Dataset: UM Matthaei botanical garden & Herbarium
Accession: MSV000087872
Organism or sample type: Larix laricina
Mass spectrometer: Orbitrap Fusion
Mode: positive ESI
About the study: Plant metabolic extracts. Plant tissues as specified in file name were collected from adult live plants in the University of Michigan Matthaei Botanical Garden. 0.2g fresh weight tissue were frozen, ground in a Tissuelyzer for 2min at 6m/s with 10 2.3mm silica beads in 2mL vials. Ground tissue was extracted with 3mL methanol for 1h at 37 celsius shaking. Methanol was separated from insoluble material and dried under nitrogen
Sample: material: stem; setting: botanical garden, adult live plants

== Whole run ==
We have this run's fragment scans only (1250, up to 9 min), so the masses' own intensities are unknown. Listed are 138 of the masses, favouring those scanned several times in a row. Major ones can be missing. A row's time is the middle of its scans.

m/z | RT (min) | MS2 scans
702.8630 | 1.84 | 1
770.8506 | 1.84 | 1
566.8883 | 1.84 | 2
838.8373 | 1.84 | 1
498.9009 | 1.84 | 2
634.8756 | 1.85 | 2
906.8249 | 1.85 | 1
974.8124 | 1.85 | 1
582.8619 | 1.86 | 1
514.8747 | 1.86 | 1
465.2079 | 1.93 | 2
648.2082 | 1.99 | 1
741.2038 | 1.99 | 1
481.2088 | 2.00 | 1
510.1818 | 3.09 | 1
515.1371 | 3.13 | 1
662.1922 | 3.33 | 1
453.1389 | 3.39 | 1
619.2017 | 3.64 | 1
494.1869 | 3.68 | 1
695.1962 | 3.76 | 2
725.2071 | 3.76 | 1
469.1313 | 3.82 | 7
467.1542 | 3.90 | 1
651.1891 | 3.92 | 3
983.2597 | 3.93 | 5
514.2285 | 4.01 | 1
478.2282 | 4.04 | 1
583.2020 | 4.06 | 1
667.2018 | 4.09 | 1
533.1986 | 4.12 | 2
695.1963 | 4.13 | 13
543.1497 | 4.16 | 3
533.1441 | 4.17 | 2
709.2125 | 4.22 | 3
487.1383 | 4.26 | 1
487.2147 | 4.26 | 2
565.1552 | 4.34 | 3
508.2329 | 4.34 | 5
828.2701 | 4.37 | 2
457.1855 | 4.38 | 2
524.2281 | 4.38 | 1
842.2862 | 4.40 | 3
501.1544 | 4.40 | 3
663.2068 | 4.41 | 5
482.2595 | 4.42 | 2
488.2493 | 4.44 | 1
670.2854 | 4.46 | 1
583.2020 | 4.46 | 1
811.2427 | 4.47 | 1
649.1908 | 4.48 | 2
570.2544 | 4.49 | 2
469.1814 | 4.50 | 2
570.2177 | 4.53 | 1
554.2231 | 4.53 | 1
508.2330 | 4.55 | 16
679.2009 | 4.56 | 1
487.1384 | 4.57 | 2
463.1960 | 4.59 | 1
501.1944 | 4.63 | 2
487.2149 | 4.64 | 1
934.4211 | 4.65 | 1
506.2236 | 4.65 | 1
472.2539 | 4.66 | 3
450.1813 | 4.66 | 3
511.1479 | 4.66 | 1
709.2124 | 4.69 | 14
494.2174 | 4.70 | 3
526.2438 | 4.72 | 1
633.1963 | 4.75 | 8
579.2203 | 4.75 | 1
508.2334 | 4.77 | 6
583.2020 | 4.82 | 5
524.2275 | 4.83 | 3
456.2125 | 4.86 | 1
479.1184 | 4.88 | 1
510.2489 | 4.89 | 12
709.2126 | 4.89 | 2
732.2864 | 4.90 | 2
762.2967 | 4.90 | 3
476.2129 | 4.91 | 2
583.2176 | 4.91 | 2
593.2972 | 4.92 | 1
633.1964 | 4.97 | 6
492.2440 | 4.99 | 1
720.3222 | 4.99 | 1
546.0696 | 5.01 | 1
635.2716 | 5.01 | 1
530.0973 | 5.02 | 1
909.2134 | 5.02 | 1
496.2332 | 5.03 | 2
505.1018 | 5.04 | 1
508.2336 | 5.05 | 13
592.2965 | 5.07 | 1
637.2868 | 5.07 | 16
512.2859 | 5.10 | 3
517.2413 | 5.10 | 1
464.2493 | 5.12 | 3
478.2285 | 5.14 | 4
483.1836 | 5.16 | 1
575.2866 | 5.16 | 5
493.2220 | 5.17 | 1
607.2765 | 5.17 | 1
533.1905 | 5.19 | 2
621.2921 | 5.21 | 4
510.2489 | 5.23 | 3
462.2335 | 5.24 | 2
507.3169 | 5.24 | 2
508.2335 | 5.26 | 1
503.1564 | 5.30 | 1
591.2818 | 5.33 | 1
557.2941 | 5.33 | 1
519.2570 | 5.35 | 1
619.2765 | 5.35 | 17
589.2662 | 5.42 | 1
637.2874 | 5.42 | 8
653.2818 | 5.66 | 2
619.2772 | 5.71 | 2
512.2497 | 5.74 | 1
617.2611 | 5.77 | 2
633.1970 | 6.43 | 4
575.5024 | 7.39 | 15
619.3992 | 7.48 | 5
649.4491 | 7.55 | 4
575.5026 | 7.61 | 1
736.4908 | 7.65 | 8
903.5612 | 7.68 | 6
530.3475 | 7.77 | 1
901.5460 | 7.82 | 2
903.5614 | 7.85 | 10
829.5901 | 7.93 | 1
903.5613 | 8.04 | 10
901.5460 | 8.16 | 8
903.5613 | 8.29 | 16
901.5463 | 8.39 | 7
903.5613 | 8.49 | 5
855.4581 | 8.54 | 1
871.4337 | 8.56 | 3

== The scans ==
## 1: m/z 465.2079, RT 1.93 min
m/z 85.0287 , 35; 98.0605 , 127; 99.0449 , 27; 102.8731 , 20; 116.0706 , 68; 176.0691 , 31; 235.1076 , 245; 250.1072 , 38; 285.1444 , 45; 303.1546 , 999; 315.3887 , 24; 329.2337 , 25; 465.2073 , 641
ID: [M+H]+ of C19H32N2O11; a weak lead is COC1=C(NC(CCC(N)=O)COC2OC(CO)C(O)C(O)C2O)CC(O)(CO)CC1=O or something close to it. (p = 0.51).
Assigned peaks: m/z 465.2073 precursor; m/z 303.1546 C13H23N2O6+; m/z 285.1444 C13H21N2O5+; m/z 235.1076 C12H15N2O3+; m/z 116.0706 C5H10NO2+; m/z 98.0605 C5H8NO+
Candidates for C19H32N2O11 [M+H]+, with the chance of each: COC1=C(NC(CCC(N)=O)COC2OC(CO)C(O)C(O)C2O)CC(O)(CO)CC1=O: 0.38; COC1=C(NC(CCC(N)=O)COC2C(CO)OC(O)C(O)C2O)CC(O)(CO)CC1=O: 0.18; COC1=C(NC(CO)CCC(N)=O)CC(CO)(OC2C(CO)OC(O)C(O)C2O)CC1=O: 0.03; not listed: 0.41

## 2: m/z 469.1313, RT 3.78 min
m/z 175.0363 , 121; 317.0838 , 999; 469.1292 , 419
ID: C19H26NaO12+; most likely C19H26O12 as [M+Na]+. No structure assigned. (p = 0.99). Class: Organooxygen compounds.
Assigned peaks: m/z 469.1292 precursor; m/z 317.0838 C11H18NaO9+; m/z 175.0363 C8H8NaO3+
Candidates for C19H26O12 [M+Na]+, with the chance of each: Gaultherin, COC(=O)c1ccccc1OC1OC(COC2OCC(O)C(O)C2O)C(O)C(O)C1O: 0.09; COc1ccc(C=O)c(OC2OC(COC3OCC(O)C(O)C3O)C(O)C(O)C2O)c1: 0.04; not listed: 0.87

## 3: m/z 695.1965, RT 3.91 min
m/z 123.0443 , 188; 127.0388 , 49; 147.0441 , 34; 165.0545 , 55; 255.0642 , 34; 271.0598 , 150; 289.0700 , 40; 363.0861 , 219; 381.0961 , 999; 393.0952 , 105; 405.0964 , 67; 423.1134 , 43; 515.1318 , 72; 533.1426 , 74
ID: C35H35O15+; most likely C35H34O15 as [M+H]+. No structure assigned. (p = 0.98).
Assigned peaks: m/z 533.1426 C29H25O10+; m/z 515.1318 C29H23O9+; m/z 423.1134 C16H23O13+; m/z 405.0964 C23H17O7+; m/z 393.0952 C22H17O7+; m/z 381.0961 C21H17O7+; m/z 363.0861 C21H15O6+; m/z 289.0700 C15H13O6+; m/z 271.0598 C15H11O5+; m/z 165.0545 C9H9O3+; m/z 127.0388 C6H7O3+; m/z 123.0443 C7H7O2+

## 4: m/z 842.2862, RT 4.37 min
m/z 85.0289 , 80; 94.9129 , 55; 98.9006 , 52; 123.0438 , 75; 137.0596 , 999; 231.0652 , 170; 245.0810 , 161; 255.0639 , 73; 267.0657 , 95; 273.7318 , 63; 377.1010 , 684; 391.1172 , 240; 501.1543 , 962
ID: [M+NH4]+ of C41H44O18; a weak lead is COc1cc(C2Oc3c(O)cc(C=Cc4cc(O)cc(OC5OC(CO)C(O)C(O)C5O)c4)cc3C2c2cc(O)cc(OC3OC(CO)C(O)C(O)C3O)c2)ccc1O or something close to it. (p = 0.51). Class: 2-arylbenzofuran flavonoids.
Assigned peaks: m/z 501.1543 C29H25O8+; m/z 391.1172 C23H19O6+; m/z 377.1010 C22H17O6+; m/z 267.0657 C16H11O4+; m/z 245.0810 C14H13O4+; m/z 231.0652 C13H11O4+; m/z 137.0596 C8H9O2+; m/z 123.0438 C7H7O2+; m/z 85.0289 C4H5O2+

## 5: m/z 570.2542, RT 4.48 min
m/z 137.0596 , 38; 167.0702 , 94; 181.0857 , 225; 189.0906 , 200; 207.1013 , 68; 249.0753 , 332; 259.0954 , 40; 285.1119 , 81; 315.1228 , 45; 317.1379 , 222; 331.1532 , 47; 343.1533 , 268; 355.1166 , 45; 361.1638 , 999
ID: [M+NH4]+ of C27H36O12; a weak lead is COc1cc(C2Oc3c(OC)cc(CCCO)cc3C2COC2OC(CO)C(O)C(O)C2O)cc(OC)c1O or something close to it. (p = 0.52). Class: 2-arylbenzofuran flavonoids.
Assigned peaks: m/z 361.1638 C20H25O6+; m/z 343.1533 C20H23O5+; m/z 331.1532 C19H23O5+; m/z 317.1379 C18H21O5+; m/z 315.1228 C18H19O5+; m/z 285.1119 C17H17O4+; m/z 249.0753 C13H13O5+; m/z 207.1013 C12H15O3+; m/z 189.0906 C12H13O2+; m/z 181.0857 C10H13O3+; m/z 167.0702 C9H11O3+

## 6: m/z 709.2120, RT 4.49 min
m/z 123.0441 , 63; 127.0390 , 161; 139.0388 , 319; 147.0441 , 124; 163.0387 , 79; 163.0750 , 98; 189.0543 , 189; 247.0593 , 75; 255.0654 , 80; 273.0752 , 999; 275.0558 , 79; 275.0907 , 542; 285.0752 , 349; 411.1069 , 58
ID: C36H37O15+; most likely C36H36O15 as [M+H]+. No structure assigned. (p = 0.98). Class: Flavonoids.
Assigned peaks: m/z 411.1069 C22H19O8+; m/z 285.0752 C16H13O5+; m/z 275.0907 C15H15O5+; m/z 275.0558 C14H11O6+; m/z 273.0752 C15H13O5+; m/z 255.0654 C15H11O4+; m/z 247.0593 C13H11O5+; m/z 189.0543 C11H9O3+; m/z 163.0750 C10H11O2+; m/z 163.0387 C9H7O3+; m/z 147.0441 C9H7O2+; m/z 139.0388 C7H7O3+; m/z 127.0390 C6H7O3+; m/z 123.0441 C7H7O2+
Candidates for C36H36O15 [M+H]+, with the chance of each: OCC1OC(Oc2cc(O)cc3c2C(c2c(O)cc(O)c4c2OC(c2ccc(O)c(O)c2)CC4)CC(c2ccc(O)c(O)c2)O3)C(O)C(O)C1O (in silico): 0.12; not listed: 0.88

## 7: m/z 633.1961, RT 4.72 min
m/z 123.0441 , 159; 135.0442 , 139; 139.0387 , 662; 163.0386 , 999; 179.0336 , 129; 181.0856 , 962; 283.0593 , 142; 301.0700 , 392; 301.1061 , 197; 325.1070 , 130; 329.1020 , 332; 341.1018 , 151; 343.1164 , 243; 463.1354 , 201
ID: C34H33O12+; most likely C34H32O12 as [M+H]+. No structure assigned. (p = 0.97).
Assigned peaks: m/z 343.1164 C19H19O6+; m/z 341.1018 C19H17O6+; m/z 329.1020 C18H17O6+; m/z 325.1070 C19H17O5+; m/z 301.1061 C17H17O5+; m/z 301.0700 C16H13O6+; m/z 283.0593 C16H11O5+; m/z 181.0856 C10H13O3+; m/z 179.0336 C9H7O4+; m/z 163.0386 C9H7O3+; m/z 139.0387 C7H7O3+; m/z 135.0442 C8H7O2+; m/z 123.0441 C7H7O2+

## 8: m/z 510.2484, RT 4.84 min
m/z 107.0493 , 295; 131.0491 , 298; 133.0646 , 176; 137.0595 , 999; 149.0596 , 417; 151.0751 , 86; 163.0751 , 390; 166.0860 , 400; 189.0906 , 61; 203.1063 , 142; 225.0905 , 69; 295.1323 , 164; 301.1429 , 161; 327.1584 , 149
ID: C29H36NO7+; most likely C29H35NO7 as [M+H]+. No structure assigned. (p = 0.90).
Assigned peaks: m/z 327.1584 C20H23O4+; m/z 301.1429 C18H21O4+; m/z 295.1323 C19H19O3+; m/z 225.0905 C15H13O2+; m/z 203.1063 C13H15O2+; m/z 189.0906 C12H13O2+; m/z 166.0860 C9H12NO2+; m/z 163.0751 C10H11O2+; m/z 151.0751 C9H11O2+; m/z 149.0596 C9H9O2+; m/z 137.0595 C8H9O2+; m/z 133.0646 C9H9O+; m/z 131.0491 C9H7O+; m/z 107.0493 C7H7O+
Candidates for C29H35NO7 [M+H]+, with the chance of each: COc1cc(CC(CO)C(COC(=O)CC(N)c2ccccc2)Cc2ccc(O)c(OC)c2)ccc1O (in silico): 0.22; not listed: 0.78

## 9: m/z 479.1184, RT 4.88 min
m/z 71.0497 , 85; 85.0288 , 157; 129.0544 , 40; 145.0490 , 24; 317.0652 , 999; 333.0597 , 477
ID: Tentative: Isorhamnetin-3-O-glucoside (C22H22O12, [M+H]+), COc1cc(-c2oc3cc(O)cc(O)c3c(=O)c2OC2OC(CO)C(O)C(O)C2O)ccc1O, or a close isomer. Could also be Rhamnetin 3-galactoside (COc1cc(O)c2c(=O)c(OC3OC(CO)C(O)C(O)C3O)c(-c3ccc(O)c(O)c3)oc2c1).
Assigned peaks: m/z 317.0652 C16H13O7+; m/z 145.0490 C6H9O4+; m/z 85.0288 C4H5O2+

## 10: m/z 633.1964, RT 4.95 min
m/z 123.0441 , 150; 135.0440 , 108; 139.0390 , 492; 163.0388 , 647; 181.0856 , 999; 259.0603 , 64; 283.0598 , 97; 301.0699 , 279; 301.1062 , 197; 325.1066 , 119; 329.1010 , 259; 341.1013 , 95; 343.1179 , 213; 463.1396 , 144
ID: C34H33O12+; most likely C34H32O12 as [M+H]+. No structure assigned. (p = 0.96).
Assigned peaks: m/z 463.1396 C26H23O8+; m/z 343.1179 C19H19O6+; m/z 341.1013 C19H17O6+; m/z 329.1010 C18H17O6+; m/z 325.1066 C19H17O5+; m/z 301.1062 C17H17O5+; m/z 301.0699 C16H13O6+; m/z 283.0598 C16H11O5+; m/z 259.0603 C14H11O5+; m/z 181.0856 C10H13O3+; m/z 163.0388 C9H7O3+; m/z 139.0390 C7H7O3+; m/z 135.0440 C8H7O2+; m/z 123.0441 C7H7O2+

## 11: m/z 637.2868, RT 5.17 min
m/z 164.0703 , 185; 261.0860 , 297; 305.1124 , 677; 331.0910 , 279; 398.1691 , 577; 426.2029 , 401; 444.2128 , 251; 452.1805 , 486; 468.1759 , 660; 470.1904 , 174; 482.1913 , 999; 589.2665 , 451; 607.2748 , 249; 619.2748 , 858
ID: C33H41N4O9+; most likely C33H40N4O9 as [M+H]+. No structure assigned. (p = 0.79). Class: Tetrapyrroles and derivatives. This scan alone may not settle the call.
Assigned peaks: m/z 619.2748 C33H39N4O8+; m/z 607.2748 C32H39N4O8+; m/z 589.2665 C32H37N4O7+; m/z 482.1913 C25H28N3O7+; m/z 470.1904 C24H28N3O7+; m/z 468.1759 C24H26N3O7+; m/z 452.1805 C24H26N3O6+; m/z 444.2128 C23H30N3O6+; m/z 426.2029 C23H28N3O5+; m/z 398.1691 C18H26N2O8+•; m/z 331.0910 C13H17NO9+•; m/z 305.1124 C15H17N2O5+; m/z 261.0860 C13H13N2O4+; m/z 164.0703 C9H10NO2+

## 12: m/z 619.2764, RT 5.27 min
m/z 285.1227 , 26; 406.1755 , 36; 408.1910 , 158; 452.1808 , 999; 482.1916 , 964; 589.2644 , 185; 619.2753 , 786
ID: C33H39N4O8+; most likely C33H38N4O8 as [M+H]+. No structure assigned. (p = 0.75).
Assigned peaks: m/z 619.2753 precursor; m/z 589.2644 C32H37N4O7+; m/z 482.1916 C25H28N3O7+; m/z 452.1808 C24H26N3O6+; m/z 408.1910 C23H26N3O4+

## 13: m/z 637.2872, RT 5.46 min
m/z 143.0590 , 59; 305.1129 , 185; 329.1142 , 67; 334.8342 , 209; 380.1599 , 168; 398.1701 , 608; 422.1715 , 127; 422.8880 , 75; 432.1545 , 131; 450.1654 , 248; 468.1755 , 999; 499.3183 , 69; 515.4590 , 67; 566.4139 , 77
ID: C33H41N4O9+; most likely C33H40N4O9 as [M+H]+. No structure assigned. (p = 0.81). Class: Tetrapyrroles and derivatives. This scan alone may not settle the call.
Assigned peaks: m/z 468.1755 C24H26N3O7+; m/z 450.1654 C24H24N3O6+; m/z 432.1545 C24H22N3O5+; m/z 422.1715 C23H24N3O5+; m/z 398.1701 C21H24N3O5+; m/z 380.1599 C21H22N3O4+; m/z 329.1142 C17H17N2O5+; m/z 305.1129 C15H17N2O5+

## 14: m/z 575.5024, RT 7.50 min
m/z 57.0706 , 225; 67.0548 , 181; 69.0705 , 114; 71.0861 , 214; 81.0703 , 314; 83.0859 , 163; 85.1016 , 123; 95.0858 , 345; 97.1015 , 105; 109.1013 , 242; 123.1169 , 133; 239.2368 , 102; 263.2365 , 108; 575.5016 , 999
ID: C37H67O4+; most likely C37H68O5 as [M+H-H2O]+. No structure assigned. (p = 0.95).
Assigned peaks: m/z 575.5016 precursor; m/z 263.2365 C18H31O+; m/z 239.2368 C16H31O+; m/z 123.1169 C9H15+; m/z 109.1013 C8H13+; m/z 97.1015 C7H13+; m/z 95.0858 C7H11+; m/z 85.1016 C6H13+; m/z 83.0859 C6H11+; m/z 81.0703 C6H9+; m/z 71.0861 C5H11+; m/z 69.0705 C5H9+; m/z 67.0548 C5H7+; m/z 57.0706 C4H9+

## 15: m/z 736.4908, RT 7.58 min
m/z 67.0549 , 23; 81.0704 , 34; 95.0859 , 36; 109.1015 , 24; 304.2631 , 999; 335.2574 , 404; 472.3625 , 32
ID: [M+H]+ of C41H70NO8P; probably LNAPE 36:6|LNAPE 18:3/N-18:3, CCC=CCC=CCC=CCCCCCCCC(=O)NCCOP(=O)(O)OCC(O)COC(=O)CCCCCCCC=CCC=CCC=CCC or a near isomer. (p = 0.79). Class: Glycerophospholipids.
Assigned peaks: m/z 335.2574 C21H35O3+; m/z 304.2631 C20H34NO+

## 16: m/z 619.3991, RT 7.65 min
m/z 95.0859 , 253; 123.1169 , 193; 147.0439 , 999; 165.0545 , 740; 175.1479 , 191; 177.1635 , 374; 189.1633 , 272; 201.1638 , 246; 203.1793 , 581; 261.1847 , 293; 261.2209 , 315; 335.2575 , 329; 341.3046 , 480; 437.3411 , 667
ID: [M+H]+ of C39H54O6; a weak lead is 3-O-cis-Coumaroylmaslinic acid, CC1(C)CCC2(C(=O)O)CCC3(C)C(=CCC4C5(C)CC(O)C(OC(=O)C=Cc6ccc(O)cc6)C(C)(C)C5CCC43C)C2C1 or something close to it. (p = 0.52). Class: Prenol lipids.
Assigned peaks: m/z 437.3411 C30H45O2+; m/z 341.3046 C21H41O3+; m/z 335.2575 C21H35O3+; m/z 261.2209 C18H29O+; m/z 261.1847 C17H25O2+; m/z 203.1793 C15H23+; m/z 201.1638 C15H21+; m/z 189.1633 C14H21+; m/z 177.1635 C13H21+; m/z 175.1479 C13H19+; m/z 165.0545 C9H9O3+; m/z 147.0439 C9H7O2+; m/z 123.1169 C9H15+; m/z 95.0859 C7H11+
Candidates for C39H54O6 [M+H]+, with the chance of each: 3-O-cis-Coumaroylmaslinic acid, CC1(C)CCC2(C(=O)O)CCC3(C)C(=CCC4C5(C)CC(O)C(OC(=O)C=Cc6ccc(O)cc6)C(C)(C)C5CCC43C)C2C1: 0.17; CC1CCC2(C(=O)O)CCC3(C)C(=CCC4C5(C)CC(O)C(OC(=O)C=Cc6ccc(O)cc6)C(C)(C)C5CCC43C)C2C1C: 0.09; not listed: 0.74

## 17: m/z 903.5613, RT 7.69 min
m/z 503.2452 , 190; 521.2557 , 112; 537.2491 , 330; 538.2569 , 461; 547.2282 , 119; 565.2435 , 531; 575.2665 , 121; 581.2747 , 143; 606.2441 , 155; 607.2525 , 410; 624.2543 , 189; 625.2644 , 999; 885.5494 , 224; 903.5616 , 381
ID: [M+H]+ of C55H74N4O7; a weak lead is C=Cc1c(C)c2cc3nc(c4c5nc(cc6[nH]c(cc1[nH]2)c(C)c6CC)C(C)=C5C(=O)OC4(O)C(=O)OC)C(CCC(=O)OCC=C(C)CCCC(C)CCCC(C)CCCC(C)C)C3C or something close to it. (p = 0.62). Class: Tetrapyrroles and derivatives.
Assigned peaks: m/z 903.5616 precursor; m/z 885.5494 C55H73N4O6+; m/z 625.2644 C35H37N4O7+; m/z 607.2525 C35H35N4O6+; m/z 581.2747 C34H37N4O5+; m/z 575.2665 C35H35N4O4+; m/z 565.2435 C33H33N4O5+; m/z 537.2491 C32H33N4O4+

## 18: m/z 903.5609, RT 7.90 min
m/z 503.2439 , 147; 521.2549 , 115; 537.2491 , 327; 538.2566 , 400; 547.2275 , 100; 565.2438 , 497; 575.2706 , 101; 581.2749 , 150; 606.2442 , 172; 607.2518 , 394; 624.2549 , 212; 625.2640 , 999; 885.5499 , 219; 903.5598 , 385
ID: [M+H]+ of C55H74N4O7; a weak lead is C=Cc1c(C)c2cc3nc(c4c5nc(cc6[nH]c(cc1[nH]2)c(C)c6CC)C(C)=C5C(=O)OC4(O)C(=O)OC)C(CCC(=O)OCC=C(C)CCCC(C)CCCC(C)CCCC(C)C)C3C or something close to it. (p = 0.62). Class: Tetrapyrroles and derivatives.
Assigned peaks: m/z 903.5598 precursor; m/z 885.5499 C55H73N4O6+; m/z 625.2640 C35H37N4O7+; m/z 581.2749 C34H37N4O5+; m/z 565.2438 C33H33N4O5+; m/z 537.2491 C32H33N4O4+

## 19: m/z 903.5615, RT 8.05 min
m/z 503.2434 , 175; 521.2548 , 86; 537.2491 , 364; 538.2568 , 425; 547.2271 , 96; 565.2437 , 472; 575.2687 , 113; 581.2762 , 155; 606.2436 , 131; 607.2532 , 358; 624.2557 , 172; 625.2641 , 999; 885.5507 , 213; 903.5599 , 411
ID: [M+H]+ of C55H74N4O7; a weak lead is C=Cc1c(C)c2cc3nc(c4c5nc(cc6[nH]c(cc1[nH]2)c(C)c6CC)C(C)=C5C(=O)OC4(O)C(=O)OC)C(CCC(=O)OCC=C(C)CCCC(C)CCCC(C)CCCC(C)C)C3C or something close to it. (p = 0.62). Class: Tetrapyrroles and derivatives.
Assigned peaks: m/z 903.5599 precursor; m/z 885.5507 C55H73N4O6+; m/z 625.2641 C35H37N4O7+; m/z 624.2557 C35H36N4O7+•; m/z 607.2532 C35H35N4O6+; m/z 581.2762 C34H37N4O5+; m/z 575.2687 C35H35N4O4+; m/z 565.2437 C33H33N4O5+; m/z 537.2491 C32H33N4O4+

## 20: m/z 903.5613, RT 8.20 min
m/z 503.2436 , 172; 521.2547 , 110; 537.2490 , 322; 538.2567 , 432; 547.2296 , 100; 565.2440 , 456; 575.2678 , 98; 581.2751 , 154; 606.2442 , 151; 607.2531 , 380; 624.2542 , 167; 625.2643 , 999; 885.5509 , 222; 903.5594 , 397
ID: [M+H]+ of C55H74N4O7; a weak lead is C=Cc1c(C)c2cc3nc(c4c5nc(cc6[nH]c(cc1[nH]2)c(C)c6CC)C(C)=C5C(=O)OC4(O)C(=O)OC)C(CCC(=O)OCC=C(C)CCCC(C)CCCC(C)CCCC(C)C)C3C or something close to it. (p = 0.62). Class: Tetrapyrroles and derivatives.
Assigned peaks: m/z 903.5594 precursor; m/z 885.5509 C55H73N4O6+; m/z 625.2643 C35H37N4O7+; m/z 607.2531 C35H35N4O6+; m/z 581.2751 C34H37N4O5+; m/z 575.2678 C35H35N4O4+; m/z 565.2440 C33H33N4O5+; m/z 547.2296 C30H33N3O7+•; m/z 537.2490 C32H33N4O4+

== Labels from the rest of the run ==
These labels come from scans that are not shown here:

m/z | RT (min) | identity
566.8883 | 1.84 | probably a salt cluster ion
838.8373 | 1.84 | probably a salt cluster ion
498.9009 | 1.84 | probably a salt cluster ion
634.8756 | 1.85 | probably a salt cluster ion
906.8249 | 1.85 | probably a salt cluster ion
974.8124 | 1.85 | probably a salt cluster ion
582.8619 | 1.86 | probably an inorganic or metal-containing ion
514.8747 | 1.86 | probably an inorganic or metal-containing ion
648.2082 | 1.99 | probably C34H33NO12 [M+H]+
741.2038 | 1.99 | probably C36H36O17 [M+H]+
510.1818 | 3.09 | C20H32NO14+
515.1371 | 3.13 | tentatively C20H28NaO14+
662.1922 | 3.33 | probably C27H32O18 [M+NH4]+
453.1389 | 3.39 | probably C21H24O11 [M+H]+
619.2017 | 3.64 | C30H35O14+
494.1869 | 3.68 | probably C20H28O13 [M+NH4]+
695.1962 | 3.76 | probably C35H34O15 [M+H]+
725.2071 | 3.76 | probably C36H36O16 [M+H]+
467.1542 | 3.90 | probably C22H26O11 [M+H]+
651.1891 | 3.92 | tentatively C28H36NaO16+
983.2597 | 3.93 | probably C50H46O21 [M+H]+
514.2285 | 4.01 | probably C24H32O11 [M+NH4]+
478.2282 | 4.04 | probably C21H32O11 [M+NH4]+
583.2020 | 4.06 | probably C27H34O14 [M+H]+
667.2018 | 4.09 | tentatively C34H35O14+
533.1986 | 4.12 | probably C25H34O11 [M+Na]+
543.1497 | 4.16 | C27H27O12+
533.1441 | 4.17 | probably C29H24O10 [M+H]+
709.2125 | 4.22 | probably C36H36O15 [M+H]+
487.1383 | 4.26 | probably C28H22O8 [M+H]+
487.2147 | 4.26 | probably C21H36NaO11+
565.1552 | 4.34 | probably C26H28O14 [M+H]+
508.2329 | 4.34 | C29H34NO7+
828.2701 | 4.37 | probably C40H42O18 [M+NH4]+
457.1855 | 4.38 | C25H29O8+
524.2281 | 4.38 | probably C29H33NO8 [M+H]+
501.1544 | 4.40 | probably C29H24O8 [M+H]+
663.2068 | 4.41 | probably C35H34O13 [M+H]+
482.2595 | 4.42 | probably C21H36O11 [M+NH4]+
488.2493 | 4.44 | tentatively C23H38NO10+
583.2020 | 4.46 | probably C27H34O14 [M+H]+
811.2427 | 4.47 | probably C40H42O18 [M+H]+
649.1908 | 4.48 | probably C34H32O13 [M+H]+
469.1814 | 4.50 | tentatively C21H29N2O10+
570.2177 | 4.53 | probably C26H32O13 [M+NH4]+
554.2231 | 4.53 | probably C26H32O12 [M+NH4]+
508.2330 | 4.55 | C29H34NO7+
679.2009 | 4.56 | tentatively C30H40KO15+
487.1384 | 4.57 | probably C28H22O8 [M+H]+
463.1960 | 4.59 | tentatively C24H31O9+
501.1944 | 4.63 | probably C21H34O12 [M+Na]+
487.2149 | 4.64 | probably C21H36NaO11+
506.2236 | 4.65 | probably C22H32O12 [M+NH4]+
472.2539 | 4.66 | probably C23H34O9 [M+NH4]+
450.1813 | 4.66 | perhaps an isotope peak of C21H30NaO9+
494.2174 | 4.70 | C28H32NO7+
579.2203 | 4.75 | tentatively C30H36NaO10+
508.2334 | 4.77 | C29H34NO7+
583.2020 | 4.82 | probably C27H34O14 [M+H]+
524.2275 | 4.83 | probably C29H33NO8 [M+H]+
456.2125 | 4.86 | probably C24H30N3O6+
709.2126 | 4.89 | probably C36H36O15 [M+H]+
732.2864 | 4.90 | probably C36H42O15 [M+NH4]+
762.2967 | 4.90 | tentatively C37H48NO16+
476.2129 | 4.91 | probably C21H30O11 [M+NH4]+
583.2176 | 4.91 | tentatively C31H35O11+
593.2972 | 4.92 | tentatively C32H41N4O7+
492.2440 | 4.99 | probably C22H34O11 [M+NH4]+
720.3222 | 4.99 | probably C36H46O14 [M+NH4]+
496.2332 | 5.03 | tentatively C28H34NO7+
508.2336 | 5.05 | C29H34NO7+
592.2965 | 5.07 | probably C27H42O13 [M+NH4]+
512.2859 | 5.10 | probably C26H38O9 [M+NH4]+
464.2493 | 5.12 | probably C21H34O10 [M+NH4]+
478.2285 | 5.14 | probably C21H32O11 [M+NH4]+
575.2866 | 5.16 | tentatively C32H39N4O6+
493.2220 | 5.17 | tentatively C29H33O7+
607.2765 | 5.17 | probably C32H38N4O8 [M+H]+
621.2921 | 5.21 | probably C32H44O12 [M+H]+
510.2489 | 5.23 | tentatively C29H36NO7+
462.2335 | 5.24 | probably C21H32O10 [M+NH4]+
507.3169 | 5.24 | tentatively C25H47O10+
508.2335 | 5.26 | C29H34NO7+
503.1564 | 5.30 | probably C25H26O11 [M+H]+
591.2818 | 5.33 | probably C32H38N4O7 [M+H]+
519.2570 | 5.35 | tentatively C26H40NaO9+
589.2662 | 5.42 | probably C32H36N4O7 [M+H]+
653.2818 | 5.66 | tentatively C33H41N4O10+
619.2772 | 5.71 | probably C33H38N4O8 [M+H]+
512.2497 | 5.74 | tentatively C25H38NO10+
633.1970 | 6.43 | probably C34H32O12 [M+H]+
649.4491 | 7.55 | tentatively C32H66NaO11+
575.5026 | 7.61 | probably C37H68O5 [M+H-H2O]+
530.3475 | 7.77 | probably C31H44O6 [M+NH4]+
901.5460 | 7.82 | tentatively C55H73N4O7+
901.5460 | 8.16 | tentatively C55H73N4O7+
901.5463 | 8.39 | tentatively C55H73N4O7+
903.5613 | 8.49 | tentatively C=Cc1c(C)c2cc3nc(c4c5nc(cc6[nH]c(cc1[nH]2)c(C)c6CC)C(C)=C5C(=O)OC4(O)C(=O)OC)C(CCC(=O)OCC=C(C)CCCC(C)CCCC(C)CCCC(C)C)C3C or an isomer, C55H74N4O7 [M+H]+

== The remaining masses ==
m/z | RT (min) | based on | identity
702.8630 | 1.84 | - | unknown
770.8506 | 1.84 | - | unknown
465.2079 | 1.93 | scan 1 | tentatively COC1=C(NC(CCC(N)=O)COC2OC(CO)C(O)C(O)C2O)CC(O)(CO)CC1=O or an isomer, C19H32N2O11 [M+H]+
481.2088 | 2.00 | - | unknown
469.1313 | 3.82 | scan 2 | probably C19H26O12 [M+Na]+
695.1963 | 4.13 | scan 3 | probably C35H34O15 [M+H]+
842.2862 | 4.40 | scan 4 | tentatively COc1cc(C2Oc3c(O)cc(C=Cc4cc(O)cc(OC5OC(CO)C(O)C(O)C5O)c4)cc3C2c2cc(O)cc(OC3OC(CO)C(O)C(O)C3O)c2)ccc1O or an isomer, C41H44O18 [M+NH4]+
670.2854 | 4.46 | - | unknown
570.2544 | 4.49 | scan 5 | tentatively COc1cc(C2Oc3c(OC)cc(CCCO)cc3C2COC2OC(CO)C(O)C(O)C2O)cc(OC)c1O or an isomer, C27H36O12 [M+NH4]+
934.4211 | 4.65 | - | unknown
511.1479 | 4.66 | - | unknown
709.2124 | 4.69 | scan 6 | probably C36H36O15 [M+H]+
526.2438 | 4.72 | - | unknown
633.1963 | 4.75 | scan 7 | probably C34H32O12 [M+H]+
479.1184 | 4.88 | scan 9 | tentatively Isorhamnetin-3-O-glucoside or an isomer, C22H22O12 [M+H]+
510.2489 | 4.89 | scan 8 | probably C29H35NO7 [M+H]+
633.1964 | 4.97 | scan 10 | probably C34H32O12 [M+H]+
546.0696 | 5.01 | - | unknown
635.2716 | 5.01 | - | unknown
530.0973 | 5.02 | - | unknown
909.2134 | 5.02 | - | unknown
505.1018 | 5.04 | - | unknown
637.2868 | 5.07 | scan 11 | probably C33H40N4O9 [M+H]+
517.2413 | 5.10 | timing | probably [M+Na]+ of the molecule that gives 512.2859 (C26H38O9)
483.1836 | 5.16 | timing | probably [M+Na]+ of the molecule that gives 478.2285 (C21H32O11)
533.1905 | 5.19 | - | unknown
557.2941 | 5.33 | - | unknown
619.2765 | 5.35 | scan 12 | probably C33H38N4O8 [M+H]+
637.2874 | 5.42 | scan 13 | probably C33H40N4O9 [M+H]+
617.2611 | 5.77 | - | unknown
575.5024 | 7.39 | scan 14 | probably C37H68O5 [M+H-H2O]+
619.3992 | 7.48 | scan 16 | tentatively 3-O-cis-Coumaroylmaslinic acid or an isomer, C39H54O6 [M+H]+
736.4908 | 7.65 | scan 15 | likely LNAPE 36:6|LNAPE 18:3/N-18:3 or an isomer, C41H70NO8P [M+H]+
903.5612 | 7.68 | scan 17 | tentatively C=Cc1c(C)c2cc3nc(c4c5nc(cc6[nH]c(cc1[nH]2)c(C)c6CC)C(C)=C5C(=O)OC4(O)C(=O)OC)C(CCC(=O)OCC=C(C)CCCC(C)CCCC(C)CCCC(C)C)C3C or an isomer, C55H74N4O7 [M+H]+
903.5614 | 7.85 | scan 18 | tentatively C=Cc1c(C)c2cc3nc(c4c5nc(cc6[nH]c(cc1[nH]2)c(C)c6CC)C(C)=C5C(=O)OC4(O)C(=O)OC)C(CCC(=O)OCC=C(C)CCCC(C)CCCC(C)CCCC(C)C)C3C or an isomer, C55H74N4O7 [M+H]+
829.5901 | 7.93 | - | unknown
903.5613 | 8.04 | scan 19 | tentatively C=Cc1c(C)c2cc3nc(c4c5nc(cc6[nH]c(cc1[nH]2)c(C)c6CC)C(C)=C5C(=O)OC4(O)C(=O)OC)C(CCC(=O)OCC=C(C)CCCC(C)CCCC(C)CCCC(C)C)C3C or an isomer, C55H74N4O7 [M+H]+
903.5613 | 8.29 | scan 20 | tentatively C=Cc1c(C)c2cc3nc(c4c5nc(cc6[nH]c(cc1[nH]2)c(C)c6CC)C(C)=C5C(=O)OC4(O)C(=O)OC)C(CCC(=O)OCC=C(C)CCCC(C)CCCC(C)CCCC(C)C)C3C or an isomer, C55H74N4O7 [M+H]+
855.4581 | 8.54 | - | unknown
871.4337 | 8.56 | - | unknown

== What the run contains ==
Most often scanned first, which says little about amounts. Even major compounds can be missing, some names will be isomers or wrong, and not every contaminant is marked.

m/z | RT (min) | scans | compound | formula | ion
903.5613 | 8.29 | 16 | tentatively C=Cc1c(C)c2cc3nc(c4c5nc(cc6[nH]c(cc1[nH]2)c(C)c6CC)C(C)=C5C(=O)OC4(O)C(=O)OC)C(CCC(=O)OCC=C(C)CCCC(C)CCCC(C)CCCC(C)C)C3C or an isomer | C55H74N4O7 | [M+H]+
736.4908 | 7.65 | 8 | likely LNAPE 36:6|LNAPE 18:3/N-18:3 or an isomer | C41H70NO8P | [M+H]+
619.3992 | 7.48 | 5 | tentatively 3-O-cis-Coumaroylmaslinic acid or an isomer | C39H54O6 | [M+H]+
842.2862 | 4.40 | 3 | tentatively COc1cc(C2Oc3c(O)cc(C=Cc4cc(O)cc(OC5OC(CO)C(O)C(O)C5O)c4)cc3C2c2cc(O)cc(OC3OC(CO)C(O)C(O)C3O)c2)ccc1O or an isomer | C41H44O18 | [M+NH4]+
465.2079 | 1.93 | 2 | tentatively COC1=C(NC(CCC(N)=O)COC2OC(CO)C(O)C(O)C2O)CC(O)(CO)CC1=O or an isomer | C19H32N2O11 | [M+H]+
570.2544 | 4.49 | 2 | tentatively COc1cc(C2Oc3c(OC)cc(CCCO)cc3C2COC2OC(CO)C(O)C(O)C2O)cc(OC)c1O or an isomer | C27H36O12 | [M+NH4]+
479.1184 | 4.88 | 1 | tentatively Isorhamnetin-3-O-glucoside or an isomer | C22H22O12 | [M+H]+